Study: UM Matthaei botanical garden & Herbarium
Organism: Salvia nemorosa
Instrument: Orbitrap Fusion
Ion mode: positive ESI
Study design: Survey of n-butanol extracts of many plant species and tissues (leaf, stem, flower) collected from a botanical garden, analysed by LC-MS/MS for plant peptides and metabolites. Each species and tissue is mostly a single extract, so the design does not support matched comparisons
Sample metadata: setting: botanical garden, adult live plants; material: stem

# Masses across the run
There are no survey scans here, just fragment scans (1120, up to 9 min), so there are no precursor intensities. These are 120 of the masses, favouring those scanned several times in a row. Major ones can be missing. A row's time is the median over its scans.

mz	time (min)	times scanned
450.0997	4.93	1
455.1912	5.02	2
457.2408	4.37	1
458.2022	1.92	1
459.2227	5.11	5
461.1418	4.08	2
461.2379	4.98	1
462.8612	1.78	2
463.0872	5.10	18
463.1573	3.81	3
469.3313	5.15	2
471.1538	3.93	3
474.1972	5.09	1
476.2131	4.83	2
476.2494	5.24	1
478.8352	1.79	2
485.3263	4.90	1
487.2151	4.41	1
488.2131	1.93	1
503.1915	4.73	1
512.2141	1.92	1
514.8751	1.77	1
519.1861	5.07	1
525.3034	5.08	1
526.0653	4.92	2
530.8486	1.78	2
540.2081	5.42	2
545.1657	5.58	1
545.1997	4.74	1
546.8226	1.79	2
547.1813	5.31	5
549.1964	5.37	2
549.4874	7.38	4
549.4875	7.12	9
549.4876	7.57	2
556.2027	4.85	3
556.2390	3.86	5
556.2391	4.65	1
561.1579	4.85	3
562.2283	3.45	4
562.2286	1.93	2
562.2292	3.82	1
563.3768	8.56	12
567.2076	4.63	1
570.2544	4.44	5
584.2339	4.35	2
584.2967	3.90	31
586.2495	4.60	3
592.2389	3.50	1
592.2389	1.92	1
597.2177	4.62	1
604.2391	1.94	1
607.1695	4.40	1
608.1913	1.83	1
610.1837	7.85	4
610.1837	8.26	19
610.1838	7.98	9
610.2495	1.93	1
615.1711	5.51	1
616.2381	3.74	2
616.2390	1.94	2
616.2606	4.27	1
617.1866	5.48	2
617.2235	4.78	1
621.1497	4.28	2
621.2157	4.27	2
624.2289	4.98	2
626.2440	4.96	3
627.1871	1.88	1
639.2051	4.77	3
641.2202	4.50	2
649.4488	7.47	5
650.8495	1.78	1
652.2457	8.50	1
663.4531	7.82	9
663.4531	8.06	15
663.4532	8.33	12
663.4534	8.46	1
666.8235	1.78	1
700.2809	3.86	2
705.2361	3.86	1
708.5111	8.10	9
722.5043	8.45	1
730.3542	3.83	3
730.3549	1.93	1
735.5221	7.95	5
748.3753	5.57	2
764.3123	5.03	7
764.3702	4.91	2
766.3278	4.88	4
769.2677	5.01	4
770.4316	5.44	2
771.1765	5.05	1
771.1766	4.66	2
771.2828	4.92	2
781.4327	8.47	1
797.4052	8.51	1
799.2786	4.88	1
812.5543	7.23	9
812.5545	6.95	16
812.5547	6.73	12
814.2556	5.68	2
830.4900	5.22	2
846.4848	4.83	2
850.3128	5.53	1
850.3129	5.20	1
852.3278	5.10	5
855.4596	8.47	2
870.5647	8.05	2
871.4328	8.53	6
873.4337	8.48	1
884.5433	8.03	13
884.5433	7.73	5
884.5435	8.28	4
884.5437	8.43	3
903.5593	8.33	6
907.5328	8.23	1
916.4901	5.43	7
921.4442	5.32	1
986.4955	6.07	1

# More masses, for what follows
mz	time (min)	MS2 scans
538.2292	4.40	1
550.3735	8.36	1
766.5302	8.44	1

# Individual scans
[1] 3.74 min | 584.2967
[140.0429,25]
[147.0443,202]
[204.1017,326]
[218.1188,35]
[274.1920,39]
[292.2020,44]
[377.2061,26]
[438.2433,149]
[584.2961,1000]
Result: Likely formula C31H41N3O8 ([M+H]+, ion C31H42N3O8+). Likely class: Organooxygen compounds.
Peaks: 584.2961 = C31H42N3O8+ precursor; 438.2433 = C30H32NO2+; 377.2061 = C20H29N2O5+; 292.2020 = C16H26N3O2+; 274.1920 = C16H24N3O+; 218.1188 = C13H16NO2+; 204.1017 = C12H14NO2+; 147.0443 = C9H7O2+

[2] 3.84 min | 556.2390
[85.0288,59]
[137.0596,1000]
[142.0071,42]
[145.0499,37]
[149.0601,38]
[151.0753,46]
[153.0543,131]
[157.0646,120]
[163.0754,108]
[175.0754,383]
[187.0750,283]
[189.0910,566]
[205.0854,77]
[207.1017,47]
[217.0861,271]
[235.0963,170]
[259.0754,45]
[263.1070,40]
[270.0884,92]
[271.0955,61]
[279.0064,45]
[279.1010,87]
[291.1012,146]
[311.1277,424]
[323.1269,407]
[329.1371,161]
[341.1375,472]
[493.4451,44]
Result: Level 2: C26H34O12 | [M+NH4]+ | COc1cc(C(O)C2COC(c3ccc(OC4OC(CO)C(O)C(O)C4O)c(OC)c3)C2CO)ccc1O No standard was run, so an isomer is possible. Belongs to Lignan glycosides.
Peaks: 291.1012 = C19H15O3+; 279.1010 = C18H15O3+; 271.0955 = C16H15O4+; 217.0861 = C13H13O3+; 207.1017 = C12H15O3+; 205.0854 = C12H13O3+; 189.0910 = C12H13O2+; 187.0750 = C12H11O2+; 175.0754 = C11H11O2+; 163.0754 = C10H11O2+; 157.0646 = C11H9O+; 153.0543 = C8H9O3+; 137.0596 = C8H9O2+

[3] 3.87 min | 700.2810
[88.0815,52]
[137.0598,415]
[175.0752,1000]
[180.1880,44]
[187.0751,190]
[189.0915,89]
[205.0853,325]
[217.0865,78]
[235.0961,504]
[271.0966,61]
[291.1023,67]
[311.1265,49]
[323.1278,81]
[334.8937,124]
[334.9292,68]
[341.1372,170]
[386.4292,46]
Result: Pinoresinol diglucoside, C32H42O16, [M+NH4]+, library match (level 2). SMILES COc1cc(C2OCC3C(c4ccc(OC5OC(CO)C(O)C(O)C5O)c(OC)c4)OCC23)ccc1OC1OC(CO)C(O)C(O)C1O No standard was run, so an isomer is possible. (Lignans, neolignans and related compounds > Lignan glycosides).
Peaks: 341.1372 = C20H21O5+; 323.1278 = C20H19O4+; 311.1265 = C19H19O4+; 291.1023 = C19H15O3+; 271.0966 = C16H15O4+; 235.0961 = C13H15O4+; 217.0865 = C13H13O3+; 205.0853 = C12H13O3+; 189.0915 = C12H13O2+; 187.0751 = C12H11O2+; 175.0752 = C11H11O2+; 137.0598 = C8H9O2+

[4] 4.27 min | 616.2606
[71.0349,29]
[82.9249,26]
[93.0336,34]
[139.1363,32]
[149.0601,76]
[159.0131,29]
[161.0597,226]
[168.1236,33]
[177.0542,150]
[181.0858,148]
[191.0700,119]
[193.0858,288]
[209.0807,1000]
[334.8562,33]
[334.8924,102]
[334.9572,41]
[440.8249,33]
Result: Tentatively COc1cc(C=CCO)cc(OC)c1OC(CO)C(O)c1cc(OC)c(OC2OC(CO)C(O)C(O)C2O)c(OC)c1 or a related isomer (C28H38O14, [M+NH4]+). Likely class: Lignan glycosides.
Peaks: 209.0807 = C11H13O4+; 193.0858 = C11H13O3+; 191.0700 = C11H11O3+; 181.0858 = C10H13O3+; 177.0542 = C10H9O3+; 161.0597 = C10H9O2+; 149.0601 = C9H9O2+
Chance of each structure for C28H38O14 [M+NH4]+: COc1cc(C=CCO)cc(OC)c1OC(CO)C(O)c1cc(OC)c(OC2OC(CO)C(O)C(O)C2O)c(OC)c1 0.11; COc1cc(C(O)C(COC2OC(CO)C(O)C(O)C2O)Oc2c(OC)cc(C=CCO)cc2OC)cc(OC)c1O 0.09; COc1cc(C(O)C(CO)Oc2c(OC)cc(C=CCOC3OC(CO)C(O)C(O)C3O)cc2OC)cc(OC)c1O 0.04; COc1cc(C(O)C(COC2C(O)OC(CO)C(O)C2O)Oc2c(OC)cc(C=CCO)cc2OC)cc(OC)c1O 0.03; something else 0.73

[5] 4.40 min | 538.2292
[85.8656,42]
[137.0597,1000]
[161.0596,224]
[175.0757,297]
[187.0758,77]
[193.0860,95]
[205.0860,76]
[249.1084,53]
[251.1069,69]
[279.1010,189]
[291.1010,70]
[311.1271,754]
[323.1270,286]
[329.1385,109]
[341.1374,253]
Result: [M+NH4]+ of C26H32O11. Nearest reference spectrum Dehydrodiconiferyl alcohol 4-O-beta-D-glucopyranoside, COc1cc(C2Oc3c(OC)cc(C=CCO)cc3C2CO)ccc1OC1OC(CO)C(O)C(O)C1O; the fit is partial, so an isomer is as likely. Class: Phenylpropanoids and polyketides > 2-arylbenzofuran flavonoids.
Peaks: 341.1374 = C20H21O5+; 329.1385 = C19H21O5+; 311.1271 = C19H19O4+; 291.1010 = C19H15O3+; 279.1010 = C18H15O3+; 251.1069 = C17H15O2+; 205.0860 = C12H13O3+; 193.0860 = C11H13O3+; 187.0758 = C12H11O2+; 175.0757 = C11H11O2+; 161.0596 = C10H9O2+; 137.0597 = C8H9O2+

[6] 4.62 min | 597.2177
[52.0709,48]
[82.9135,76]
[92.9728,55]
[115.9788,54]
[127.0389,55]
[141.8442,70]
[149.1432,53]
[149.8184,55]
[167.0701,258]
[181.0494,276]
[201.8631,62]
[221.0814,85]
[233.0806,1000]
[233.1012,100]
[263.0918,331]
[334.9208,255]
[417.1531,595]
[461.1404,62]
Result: Tentatively COc1cc(C(=O)C2COC(c3cc(OC)c(OC4OC(CO)C(O)C(O)C4O)c(OC)c3)C2CO)cc(OC)c1O or a related isomer (C28H36O14, [M+H]+). Likely class: Lignan glycosides.
Peaks: 417.1531 = C22H25O8+; 263.0918 = C14H15O5+; 233.1012 = C10H17O6+; 233.0806 = C13H13O4+; 221.0814 = C12H13O4+; 181.0494 = C9H9O4+; 167.0701 = C9H11O3+; 127.0389 = C6H7O3+

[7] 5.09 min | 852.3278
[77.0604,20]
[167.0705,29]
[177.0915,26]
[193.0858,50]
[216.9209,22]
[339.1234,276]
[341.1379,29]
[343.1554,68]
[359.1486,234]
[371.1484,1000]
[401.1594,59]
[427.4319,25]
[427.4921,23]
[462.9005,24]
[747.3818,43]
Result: Likely formula C40H50O19 ([M+NH4]+, ion C40H54NO19+).
Peaks: 401.1594 = C22H25O7+; 371.1484 = C21H23O6+; 359.1486 = C20H23O6+; 343.1554 = C20H23O5+; 339.1234 = C20H19O5+; 193.0858 = C11H13O3+

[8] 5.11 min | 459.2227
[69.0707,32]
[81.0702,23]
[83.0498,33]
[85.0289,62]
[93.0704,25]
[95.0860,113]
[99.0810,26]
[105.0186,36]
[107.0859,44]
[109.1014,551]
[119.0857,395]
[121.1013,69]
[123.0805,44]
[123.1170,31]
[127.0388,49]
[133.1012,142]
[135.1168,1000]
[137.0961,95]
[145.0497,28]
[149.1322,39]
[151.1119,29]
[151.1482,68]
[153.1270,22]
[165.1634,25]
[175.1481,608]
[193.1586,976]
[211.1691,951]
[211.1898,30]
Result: Tentatively CC1=CC(=O)CC(C)(C)C1CCC(C)OC1OC(COC(=O)CC(=O)O)C(O)C(O)C1O or a related isomer (C22H34O10, [M+H]+). Likely class: Fatty Acyls.
Peaks: 211.1691 = C13H23O2+; 193.1586 = C13H21O+; 175.1481 = C13H19+; 151.1482 = C11H19+; 137.0961 = C9H13O+; 135.1168 = C10H15+; 133.1012 = C10H13+; 127.0388 = C6H7O3+; 123.0805 = C8H11O+; 121.1013 = C9H13+; 119.0857 = C9H11+; 109.1014 = C8H13+; 107.0859 = C8H11+; 95.0860 = C7H11+; 85.0289 = C4H5O2+

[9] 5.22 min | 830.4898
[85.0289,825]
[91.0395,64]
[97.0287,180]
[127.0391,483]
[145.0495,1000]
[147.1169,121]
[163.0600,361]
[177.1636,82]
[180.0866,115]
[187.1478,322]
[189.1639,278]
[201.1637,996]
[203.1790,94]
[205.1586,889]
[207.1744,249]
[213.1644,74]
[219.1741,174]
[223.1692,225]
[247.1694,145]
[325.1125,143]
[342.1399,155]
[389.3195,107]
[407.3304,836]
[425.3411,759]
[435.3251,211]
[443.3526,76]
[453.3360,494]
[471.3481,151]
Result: Tentatively CC1(C)CCC2(C(=O)OC3OC(CO)C(O)C(O)C3OC3OC(CO)C(O)C(O)C3O)CCC3(C)C(=CCC4C5(C)CC(O)C(O)C(C)(C)C5CCC43C)C2C1O or a related isomer (C42H68O15, [M+NH4]+). Likely class: Prenol lipids.
Peaks: 471.3481 = C30H47O4+; 453.3360 = C30H45O3+; 443.3526 = C29H47O3+; 435.3251 = C30H43O2+; 425.3411 = C29H45O2+; 407.3304 = C29H43O+; 389.3195 = C29H41+; 342.1399 = C12H24NO10+; 325.1125 = C12H21O10+; 247.1694 = C16H23O2+; 223.1692 = C14H23O2+; 219.1741 = C15H23O+; 213.1644 = C16H21+; 207.1744 = C14H23O+; 205.1586 = C14H21O+; 203.1790 = C15H23+; 201.1637 = C15H21+; 189.1639 = C14H21+; 187.1478 = C14H19+; 180.0866 = C6H14NO5+; 177.1636 = C13H21+; 163.0600 = C6H11O5+; 147.1169 = C11H15+; 145.0495 = C6H9O4+; 127.0391 = C6H7O3+; 97.0287 = C5H5O2+; 91.0395 = C3H7O3+; 85.0289 = C4H5O2+
Chance of each structure for C42H68O15 [M+NH4]+: CC1(C)CCC2(C(=O)OC3OC(CO)C(O)C(O)C3OC3OC(CO)C(O)C(O)C3O)CCC3(C)C(=CCC4C5(C)CC(O)C(O)C(C)(C)C5CCC43C)C2C1O 0.33; CC1(C)CCC2(C(=O)OC3OC(COC4OC(CO)C(O)C(O)C4O)C(O)C(O)C3O)CCC3(C)C(=CCC4C5(C)CC(O)C(O)C(C)(C)C5CCC43C)C2C1O 0.03; something else 0.64

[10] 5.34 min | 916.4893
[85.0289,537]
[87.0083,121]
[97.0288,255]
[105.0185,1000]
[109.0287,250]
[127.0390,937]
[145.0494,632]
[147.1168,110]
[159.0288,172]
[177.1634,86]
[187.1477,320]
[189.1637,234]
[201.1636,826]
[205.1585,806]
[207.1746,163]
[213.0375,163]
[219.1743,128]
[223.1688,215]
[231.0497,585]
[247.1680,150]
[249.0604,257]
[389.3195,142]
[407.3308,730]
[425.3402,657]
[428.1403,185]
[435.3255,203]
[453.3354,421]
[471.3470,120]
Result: Likely formula C45H70O18 ([M+NH4]+, ion C45H74NO18+).
Peaks: 471.3470 = C30H47O4+; 453.3354 = C30H45O3+; 435.3255 = C30H43O2+; 428.1403 = C15H26NO13+; 425.3402 = C29H45O2+; 407.3308 = C29H43O+; 389.3195 = C29H41+; 249.0604 = C9H13O8+; 231.0497 = C9H11O7+; 223.1688 = C14H23O2+; 219.1743 = C15H23O+; 207.1746 = C14H23O+; 205.1585 = C14H21O+; 201.1636 = C15H21+; 189.1637 = C14H21+; 187.1477 = C14H19+; 177.1634 = C13H21+; 159.0288 = C6H7O5+; 147.1168 = C11H15+; 145.0494 = C6H9O4+; 127.0390 = C6H7O3+; 109.0287 = C6H5O2+; 105.0185 = C3H5O4+; 97.0288 = C5H5O2+; 87.0083 = C3H3O3+; 85.0289 = C4H5O2+

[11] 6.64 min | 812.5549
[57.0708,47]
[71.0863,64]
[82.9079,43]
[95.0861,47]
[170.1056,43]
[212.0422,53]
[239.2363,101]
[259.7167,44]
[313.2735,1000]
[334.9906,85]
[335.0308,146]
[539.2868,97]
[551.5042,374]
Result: Lipid: SQDG 16:0_16:0 (C41H78O12S, [M+NH4]+).
Peaks: 551.5042 = C35H67O4+; 539.2868 = C25H47O10S+; 313.2735 = C19H37O3+; 239.2363 = C16H31O+; 95.0861 = C7H11+; 71.0863 = C5H11+; 57.0708 = C4H9+

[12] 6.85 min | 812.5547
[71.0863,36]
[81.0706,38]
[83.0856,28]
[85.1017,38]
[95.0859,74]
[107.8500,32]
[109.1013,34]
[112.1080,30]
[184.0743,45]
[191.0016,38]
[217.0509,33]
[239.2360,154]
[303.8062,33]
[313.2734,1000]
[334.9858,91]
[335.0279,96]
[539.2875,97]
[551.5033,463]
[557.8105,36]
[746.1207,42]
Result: Fragments are those of a sulfoquinovosyldiacylglycerol. Mass fits SQDG 16:0_16:0, C41H78O12S, as [M+NH4]+.
Peaks: 551.5033 = C35H67O4+; 539.2875 = C25H47O10S+; 335.0279 = C8H15O12S+; 313.2734 = C19H37O3+; 239.2360 = C16H31O+; 95.0859 = C7H11+

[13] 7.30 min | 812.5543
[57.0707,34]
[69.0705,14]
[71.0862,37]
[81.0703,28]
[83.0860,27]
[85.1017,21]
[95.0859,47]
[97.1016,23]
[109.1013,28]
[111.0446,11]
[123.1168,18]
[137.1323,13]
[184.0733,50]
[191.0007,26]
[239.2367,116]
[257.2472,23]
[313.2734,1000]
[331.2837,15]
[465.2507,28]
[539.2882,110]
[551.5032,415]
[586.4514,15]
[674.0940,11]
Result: Level 3: SQDG 16:0_16:0 | C41H78O12S | [M+NH4]+.
Peaks: 551.5032 = C35H67O4+; 539.2882 = C25H47O10S+; 313.2734 = C19H37O3+; 239.2367 = C16H31O+; 95.0859 = C7H11+

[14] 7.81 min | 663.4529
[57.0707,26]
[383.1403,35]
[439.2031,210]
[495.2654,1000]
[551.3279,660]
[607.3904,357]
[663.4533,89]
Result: Neutral formula C42H63O4P ([M+H]+); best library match Tris(2,4-di-tert-butylphenyl)phosphate, SMILES c1(C(C)(C)C)ccc(OP(=O)(Oc2ccc(C(C)(C)C)cc2C(C)(C)C)Oc2ccc(C(C)(C)C)cc2C(C)(C)C)c(C(C)(C)C)c1. Compound class: Organic acids and derivatives / Organic phosphoric acids and derivatives.
Peaks: 663.4533 = C42H64O4P+ precursor; 607.3904 = C38H56O4P+ loss of C4H8; 551.3279 = C34H48O4P+; 495.2654 = C30H40O4P+; 439.2031 = C26H32O4P+; 383.1403 = C22H24O4P+

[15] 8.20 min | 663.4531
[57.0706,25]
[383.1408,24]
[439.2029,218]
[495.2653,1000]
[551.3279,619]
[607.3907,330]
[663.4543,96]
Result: Putatively Tris(2,4-di-tert-butylphenyl)phosphate (C42H63O4P, [M+H]+): c1cc(C(C)(C)C)cc(C(C)(C)C)c1OP(=O)(Oc1ccc(C(C)(C)C)cc1C(C)(C)C)Oc1ccc(C(C)(C)C)cc1C(C)(C)C. (Organic phosphoric acids and derivatives).
Peaks: 663.4543 = C42H64O4P+ precursor; 607.3907 = C38H56O4P+ loss of C4H8; 551.3279 = C34H48O4P+; 495.2653 = C30H40O4P+; 439.2029 = C26H32O4P+; 383.1408 = C22H24O4P+

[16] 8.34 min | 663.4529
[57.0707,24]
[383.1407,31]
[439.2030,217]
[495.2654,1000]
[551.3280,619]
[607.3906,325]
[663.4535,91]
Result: Neutral formula C42H63O4P ([M+H]+); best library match Tris(2,4-di-tert-butylphenyl)phosphate, SMILES CC(C)(C)c1ccc(OP(=O)(Oc2ccc(C(C)(C)C)cc2C(C)(C)C)Oc2ccc(C(C)(C)C)cc2C(C)(C)C)c(C(C)(C)C)c1. Class: Organic phosphoric acids and derivatives.
Peaks: 663.4535 = C42H64O4P+ precursor; 607.3906 = C38H56O4P+ loss of C4H8; 551.3280 = C34H48O4P+; 495.2654 = C30H40O4P+; 439.2030 = C26H32O4P+; 383.1407 = C22H24O4P+

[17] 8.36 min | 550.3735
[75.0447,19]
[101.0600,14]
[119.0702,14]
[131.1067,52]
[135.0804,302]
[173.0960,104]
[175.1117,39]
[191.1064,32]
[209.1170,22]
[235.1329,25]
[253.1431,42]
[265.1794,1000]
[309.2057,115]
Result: [M+NH4]+ of C31H48O7; best candidate, uncertain: CCCCOCCOCC(O)COc1ccc(C(C)(C)c2ccc(OCC(O)COCCCC)cc2)cc1.
Peaks: 309.2057 = C18H29O4+; 265.1794 = C16H25O3+; 253.1431 = C14H21O4+; 173.0960 = C12H13O+; 135.0804 = C9H11O+; 131.1067 = C7H15O2+
Chance of each structure for C31H48O7 [M+NH4]+: CCCCOCCOCC(O)COc1ccc(C(C)(C)c2ccc(OCC(O)COCCCC)cc2)cc1 0.65; CC(C)COCCOCC(O)COc1ccc(C(C)(C)c2ccc(OCC(O)COCC(C)C)cc2)cc1 (in silico) 0.03; something else 0.32

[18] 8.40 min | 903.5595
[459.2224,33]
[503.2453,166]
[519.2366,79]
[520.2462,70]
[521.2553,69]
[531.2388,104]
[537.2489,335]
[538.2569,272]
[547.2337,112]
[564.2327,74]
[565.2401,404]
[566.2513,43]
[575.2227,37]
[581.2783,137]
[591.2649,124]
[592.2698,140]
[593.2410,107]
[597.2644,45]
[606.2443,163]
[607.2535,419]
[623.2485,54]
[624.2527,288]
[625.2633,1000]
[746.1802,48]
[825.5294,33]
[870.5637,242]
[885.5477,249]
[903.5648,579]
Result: Tentatively C=Cc1c(C)c2cc3nc(c4c5nc(cc6[nH]c(cc1[nH]2)c(C)c6CC)C(C)=C5C(=O)OC4(O)C(=O)OC)C(CCC(=O)OCC=C(C)CCCC(C)CCCC(C)CCCC(C)C)C3C or a related isomer (C55H74N4O7, [M+H]+). Likely class: Tetrapyrroles and derivatives.
Peaks: 903.5648 = C55H75N4O7+ precursor; 625.2633 = C35H37N4O7+; 623.2485 = C35H35N4O7+; 607.2535 = C35H35N4O6+; 593.2410 = C34H33N4O6+; 592.2698 = C37H38NO6+; 591.2649 = C37H37NO6+•; 581.2783 = C34H37N4O5+; 566.2513 = C35H36NO6+; 547.2337 = C33H31N4O4+; 537.2489 = C32H33N4O4+; 519.2366 = C31H35O7+

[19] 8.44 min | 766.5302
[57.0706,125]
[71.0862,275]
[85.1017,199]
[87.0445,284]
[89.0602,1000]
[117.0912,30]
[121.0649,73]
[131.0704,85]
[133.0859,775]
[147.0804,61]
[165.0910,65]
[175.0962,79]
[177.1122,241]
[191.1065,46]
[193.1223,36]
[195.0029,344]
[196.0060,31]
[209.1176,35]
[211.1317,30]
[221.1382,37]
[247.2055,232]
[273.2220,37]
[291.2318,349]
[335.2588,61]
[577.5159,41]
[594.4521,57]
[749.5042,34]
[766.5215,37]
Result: Tentatively CCCCCCCCCc1ccc(OCCOCCOCCOCCOCCOCCOCCOCCOCCOCCOCCOCCO)cc1 or a related isomer (C39H72O13, [M+NH4]+).
Peaks: 335.2588 = C21H35O3+; 291.2318 = C19H31O2+; 247.2055 = C17H27O+; 191.1065 = C12H15O2+; 177.1122 = C8H17O4+; 175.0962 = C8H15O4+; 165.0910 = C10H13O2+; 147.0804 = C10H11O+; 133.0859 = C6H13O3+; 131.0704 = C6H11O3+; 121.0649 = C8H9O+; 89.0602 = C4H9O2+; 87.0445 = C4H7O2+; 85.1017 = C6H13+; 71.0862 = C5H11+; 57.0706 = C4H9+
Chance of each structure for C39H72O13 [M+NH4]+: CCCCCCCCCc1ccc(OCCOCCOCCOCCOCCOCCOCCOCCOCCOCCOCCOCCO)cc1 0.33; CCCCCCC(C)(C)c1ccc(OCCOCCOCCOCCOCCOCCOCCOCCOCCOCCOCCOCCO)cc1 0.04; something else 0.63

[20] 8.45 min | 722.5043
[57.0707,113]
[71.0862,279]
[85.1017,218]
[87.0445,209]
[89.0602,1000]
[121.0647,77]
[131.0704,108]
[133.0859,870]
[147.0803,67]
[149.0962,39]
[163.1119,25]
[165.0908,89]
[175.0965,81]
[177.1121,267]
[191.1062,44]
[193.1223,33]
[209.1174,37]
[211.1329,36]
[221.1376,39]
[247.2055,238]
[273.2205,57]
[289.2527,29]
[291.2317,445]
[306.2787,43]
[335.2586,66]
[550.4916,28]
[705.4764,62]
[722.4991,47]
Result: Tentatively CCCCCCCCCc1ccc(OCCOCCOCCOCCOCCOCCOCCOCCOCCOCCOCCO)cc1 or a related isomer (C37H68O12, [M+NH4]+). Likely class: Phenol ethers.
Peaks: 722.4991 = C37H72NO12+ precursor; 705.4764 = C37H69O12+ loss of NH3; 335.2586 = C21H35O3+; 306.2787 = C20H36NO+; 291.2317 = C19H31O2+; 273.2205 = C19H29O+; 247.2055 = C17H27O+; 191.1062 = C12H15O2+; 177.1121 = C8H17O4+; 175.0965 = C8H15O4+; 165.0908 = C10H13O2+; 147.0803 = C10H11O+; 133.0859 = C6H13O3+; 131.0704 = C6H11O3+; 121.0647 = C8H9O+; 89.0602 = C4H9O2+; 87.0445 = C4H7O2+; 85.1017 = C6H13+; 71.0862 = C5H11+; 57.0707 = C4H9+
Chance of each structure for C37H68O12 [M+NH4]+: CCCCCCCCCc1ccc(OCCOCCOCCOCCOCCOCCOCCOCCOCCOCCOCCO)cc1 0.37; CCCCCCC(C)(C)c1ccc(OCCOCCOCCOCCOCCOCCOCCOCCOCCOCCOCCO)cc1 0.11; CCC(C)CCC(CC)c1ccc(OCCOCCOCCOCCOCCOCCOCCOCCOCCOCCOCCO)cc1 0.06; something else 0.46

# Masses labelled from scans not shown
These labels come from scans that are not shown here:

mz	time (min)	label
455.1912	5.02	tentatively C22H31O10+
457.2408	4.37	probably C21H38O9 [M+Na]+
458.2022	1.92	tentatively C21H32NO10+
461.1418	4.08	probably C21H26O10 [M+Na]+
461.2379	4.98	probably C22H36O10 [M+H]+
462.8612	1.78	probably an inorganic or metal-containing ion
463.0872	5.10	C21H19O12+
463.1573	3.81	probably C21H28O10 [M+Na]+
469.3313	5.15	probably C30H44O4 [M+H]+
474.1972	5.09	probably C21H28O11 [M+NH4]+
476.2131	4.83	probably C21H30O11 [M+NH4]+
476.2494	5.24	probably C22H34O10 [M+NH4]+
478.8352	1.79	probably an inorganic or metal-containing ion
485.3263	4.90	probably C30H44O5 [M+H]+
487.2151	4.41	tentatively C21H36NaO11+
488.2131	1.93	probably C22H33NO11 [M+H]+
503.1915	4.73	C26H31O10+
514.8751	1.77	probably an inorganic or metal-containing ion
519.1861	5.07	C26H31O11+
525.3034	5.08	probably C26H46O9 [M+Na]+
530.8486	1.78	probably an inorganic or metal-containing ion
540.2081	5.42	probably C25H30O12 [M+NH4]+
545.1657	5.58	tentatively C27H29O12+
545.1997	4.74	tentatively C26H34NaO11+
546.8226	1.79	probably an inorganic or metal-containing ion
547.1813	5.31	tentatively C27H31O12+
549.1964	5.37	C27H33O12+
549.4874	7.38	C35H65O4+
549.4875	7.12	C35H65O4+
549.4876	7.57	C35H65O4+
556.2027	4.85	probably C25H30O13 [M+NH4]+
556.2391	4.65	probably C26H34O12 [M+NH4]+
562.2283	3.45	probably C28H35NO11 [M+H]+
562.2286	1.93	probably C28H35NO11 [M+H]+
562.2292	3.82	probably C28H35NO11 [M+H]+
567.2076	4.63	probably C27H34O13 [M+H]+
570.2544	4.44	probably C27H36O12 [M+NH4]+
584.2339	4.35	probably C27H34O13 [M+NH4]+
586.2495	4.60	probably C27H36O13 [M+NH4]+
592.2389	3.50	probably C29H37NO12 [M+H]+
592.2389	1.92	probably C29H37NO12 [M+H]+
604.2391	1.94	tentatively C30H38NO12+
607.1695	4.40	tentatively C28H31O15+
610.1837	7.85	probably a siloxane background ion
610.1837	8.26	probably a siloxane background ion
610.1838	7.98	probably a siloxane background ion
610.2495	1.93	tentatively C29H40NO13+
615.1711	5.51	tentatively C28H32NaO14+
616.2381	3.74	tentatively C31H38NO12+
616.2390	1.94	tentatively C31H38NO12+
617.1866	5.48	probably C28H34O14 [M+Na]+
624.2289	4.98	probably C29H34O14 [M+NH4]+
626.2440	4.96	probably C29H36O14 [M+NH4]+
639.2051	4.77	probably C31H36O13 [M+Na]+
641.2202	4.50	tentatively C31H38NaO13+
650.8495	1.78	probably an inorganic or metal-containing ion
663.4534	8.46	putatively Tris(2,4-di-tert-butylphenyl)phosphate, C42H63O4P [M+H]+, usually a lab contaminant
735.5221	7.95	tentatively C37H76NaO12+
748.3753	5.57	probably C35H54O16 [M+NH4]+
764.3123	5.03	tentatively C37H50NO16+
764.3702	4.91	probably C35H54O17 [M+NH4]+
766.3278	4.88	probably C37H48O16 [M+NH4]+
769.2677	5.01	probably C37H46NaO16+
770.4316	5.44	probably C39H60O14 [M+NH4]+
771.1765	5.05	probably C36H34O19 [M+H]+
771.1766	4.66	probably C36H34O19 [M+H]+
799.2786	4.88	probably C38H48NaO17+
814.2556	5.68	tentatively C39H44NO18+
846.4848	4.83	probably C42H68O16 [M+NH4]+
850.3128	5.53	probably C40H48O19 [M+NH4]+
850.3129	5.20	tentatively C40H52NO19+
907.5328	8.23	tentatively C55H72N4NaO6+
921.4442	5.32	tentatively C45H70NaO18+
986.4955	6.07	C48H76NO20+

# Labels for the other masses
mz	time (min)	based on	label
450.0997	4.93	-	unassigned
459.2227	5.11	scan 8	tentatively CC1=CC(=O)CC(C)(C)C1CCC(C)OC1OC(COC(=O)CC(=O)O)C(O)C(O)C1O or an isomer, C22H34O10 [M+H]+
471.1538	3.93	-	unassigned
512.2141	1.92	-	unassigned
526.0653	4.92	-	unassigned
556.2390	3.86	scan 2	putatively COc1cc(C(O)C2COC(c3ccc(OC4OC(CO)C(O)C(O)C4O)c(OC)c3)C2CO)ccc1O or an isomer, C26H34O12 [M+NH4]+
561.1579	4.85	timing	probably [M+Na]+ of the molecule that gives 556.2027 (C25H30O13)
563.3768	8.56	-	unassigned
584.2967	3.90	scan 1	probably C31H41N3O8 [M+H]+
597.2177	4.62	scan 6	tentatively COc1cc(C(=O)C2COC(c3cc(OC)c(OC4OC(CO)C(O)C(O)C4O)c(OC)c3)C2CO)cc(OC)c1O or an isomer, C28H36O14 [M+H]+
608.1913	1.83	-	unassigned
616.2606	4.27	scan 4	tentatively COc1cc(C=CCO)cc(OC)c1OC(CO)C(O)c1cc(OC)c(OC2OC(CO)C(O)C(O)C2O)c(OC)c1 or an isomer, C28H38O14 [M+NH4]+
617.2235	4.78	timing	probably [M+H]+ of the molecule that gives 639.2051 (C31H36O13)
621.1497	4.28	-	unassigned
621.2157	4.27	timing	probably [M+Na]+ of the molecule that gives 616.2606 (C28H38O14)
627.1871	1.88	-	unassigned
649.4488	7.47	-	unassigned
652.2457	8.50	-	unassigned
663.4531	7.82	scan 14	putatively Tris(2,4-di-tert-butylphenyl)phosphate, C42H63O4P [M+H]+, usually a lab contaminant
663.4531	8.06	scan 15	putatively Tris(2,4-di-tert-butylphenyl)phosphate, C42H63O4P [M+H]+, usually a lab contaminant
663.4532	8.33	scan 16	putatively Tris(2,4-di-tert-butylphenyl)phosphate, C42H63O4P [M+H]+, usually a lab contaminant
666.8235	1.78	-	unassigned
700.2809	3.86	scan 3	putatively Pinoresinol diglucoside or an isomer, C32H42O16 [M+NH4]+
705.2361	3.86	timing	probably [M+Na]+ of the molecule that gives 700.2809 (putatively Pinoresinol diglucoside or an isomer)
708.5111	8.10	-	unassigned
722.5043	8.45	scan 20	tentatively CCCCCCCCCc1ccc(OCCOCCOCCOCCOCCOCCOCCOCCOCCOCCOCCO)cc1 or an isomer, C37H68O12 [M+NH4]+, usually a lab contaminant
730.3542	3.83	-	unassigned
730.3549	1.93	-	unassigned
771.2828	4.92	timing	probably [M+Na]+ of the molecule that gives 766.3278 (C37H48O16)
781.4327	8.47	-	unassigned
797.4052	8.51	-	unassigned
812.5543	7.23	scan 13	SQDG 16:0_16:0, C41H78O12S [M+NH4]+
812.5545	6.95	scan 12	SQDG 16:0_16:0, C41H78O12S [M+NH4]+
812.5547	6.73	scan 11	SQDG 16:0_16:0, C41H78O12S [M+NH4]+
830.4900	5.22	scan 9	tentatively CC1(C)CCC2(C(=O)OC3OC(CO)C(O)C(O)C3OC3OC(CO)C(O)C(O)C3O)CCC3(C)C(=CCC4C5(C)CC(O)C(O)C(C)(C)C5CCC43C)C2C1O or an isomer, C42H68O15 [M+NH4]+
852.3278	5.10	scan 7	probably C40H50O19 [M+NH4]+
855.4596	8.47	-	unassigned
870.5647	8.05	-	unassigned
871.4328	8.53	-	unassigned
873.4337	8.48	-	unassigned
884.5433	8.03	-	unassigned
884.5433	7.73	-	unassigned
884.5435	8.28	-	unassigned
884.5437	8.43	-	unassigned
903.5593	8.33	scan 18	tentatively C=Cc1c(C)c2cc3nc(c4c5nc(cc6[nH]c(cc1[nH]2)c(C)c6CC)C(C)=C5C(=O)OC4(O)C(=O)OC)C(CCC(=O)OCC=C(C)CCCC(C)CCCC(C)CCCC(C)C)C3C or an isomer, C55H74N4O7 [M+H]+
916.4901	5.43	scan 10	probably C45H70O18 [M+NH4]+
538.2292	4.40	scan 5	tentatively Dehydrodiconiferyl alcohol 4-O-beta-D-glucopyranoside or an isomer, C26H32O11 [M+NH4]+
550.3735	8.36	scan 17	tentatively CCCCOCCOCC(O)COc1ccc(C(C)(C)c2ccc(OCC(O)COCCCC)cc2)cc1, C31H48O7 [M+NH4]+, usually a lab contaminant
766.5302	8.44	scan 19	tentatively CCCCCCCCCc1ccc(OCCOCCOCCOCCOCCOCCOCCOCCOCCOCCOCCOCCO)cc1 or an isomer, C39H72O13 [M+NH4]+, usually a lab contaminant

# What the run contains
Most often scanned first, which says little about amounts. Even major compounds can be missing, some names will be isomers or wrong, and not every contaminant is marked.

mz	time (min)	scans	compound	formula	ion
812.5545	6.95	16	SQDG 16:0_16:0	C41H78O12S	[M+NH4]+
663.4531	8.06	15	putatively Tris(2,4-di-tert-butylphenyl)phosphate, usually a lab contaminant	C42H63O4P	[M+H]+
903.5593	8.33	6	tentatively C=Cc1c(C)c2cc3nc(c4c5nc(cc6[nH]c(cc1[nH]2)c(C)c6CC)C(C)=C5C(=O)OC4(O)C(=O)OC)C(CCC(=O)OCC=C(C)CCCC(C)CCCC(C)CCCC(C)C)C3C or an isomer	C55H74N4O7	[M+H]+
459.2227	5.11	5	tentatively CC1=CC(=O)CC(C)(C)C1CCC(C)OC1OC(COC(=O)CC(=O)O)C(O)C(O)C1O or an isomer	C22H34O10	[M+H]+
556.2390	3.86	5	putatively COc1cc(C(O)C2COC(c3ccc(OC4OC(CO)C(O)C(O)C4O)c(OC)c3)C2CO)ccc1O or an isomer	C26H34O12	[M+NH4]+
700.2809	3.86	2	putatively Pinoresinol diglucoside or an isomer	C32H42O16	[M+NH4]+
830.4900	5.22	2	tentatively CC1(C)CCC2(C(=O)OC3OC(CO)C(O)C(O)C3OC3OC(CO)C(O)C(O)C3O)CCC3(C)C(=CCC4C5(C)CC(O)C(O)C(C)(C)C5CCC43C)C2C1O or an isomer	C42H68O15	[M+NH4]+
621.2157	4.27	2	tentatively COc1cc(C=CCO)cc(OC)c1OC(CO)C(O)c1cc(OC)c(OC2OC(CO)C(O)C(O)C2O)c(OC)c1 or an isomer	C28H38O14	probably [M+Na]+
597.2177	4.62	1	tentatively COc1cc(C(=O)C2COC(c3cc(OC)c(OC4OC(CO)C(O)C(O)C4O)c(OC)c3)C2CO)cc(OC)c1O or an isomer	C28H36O14	[M+H]+
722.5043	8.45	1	tentatively CCCCCCCCCc1ccc(OCCOCCOCCOCCOCCOCCOCCOCCOCCOCCOCCO)cc1 or an isomer, usually a lab contaminant	C37H68O12	[M+NH4]+
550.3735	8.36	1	tentatively CCCCOCCOCC(O)COc1ccc(C(C)(C)c2ccc(OCC(O)COCCCC)cc2)cc1, usually a lab contaminant	C31H48O7	[M+NH4]+
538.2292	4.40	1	tentatively Dehydrodiconiferyl alcohol 4-O-beta-D-glucopyranoside or an isomer	C26H32O11	[M+NH4]+
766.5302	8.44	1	tentatively CCCCCCCCCc1ccc(OCCOCCOCCOCCOCCOCCOCCOCCOCCOCCOCCOCCO)cc1 or an isomer, usually a lab contaminant	C39H72O13	[M+NH4]+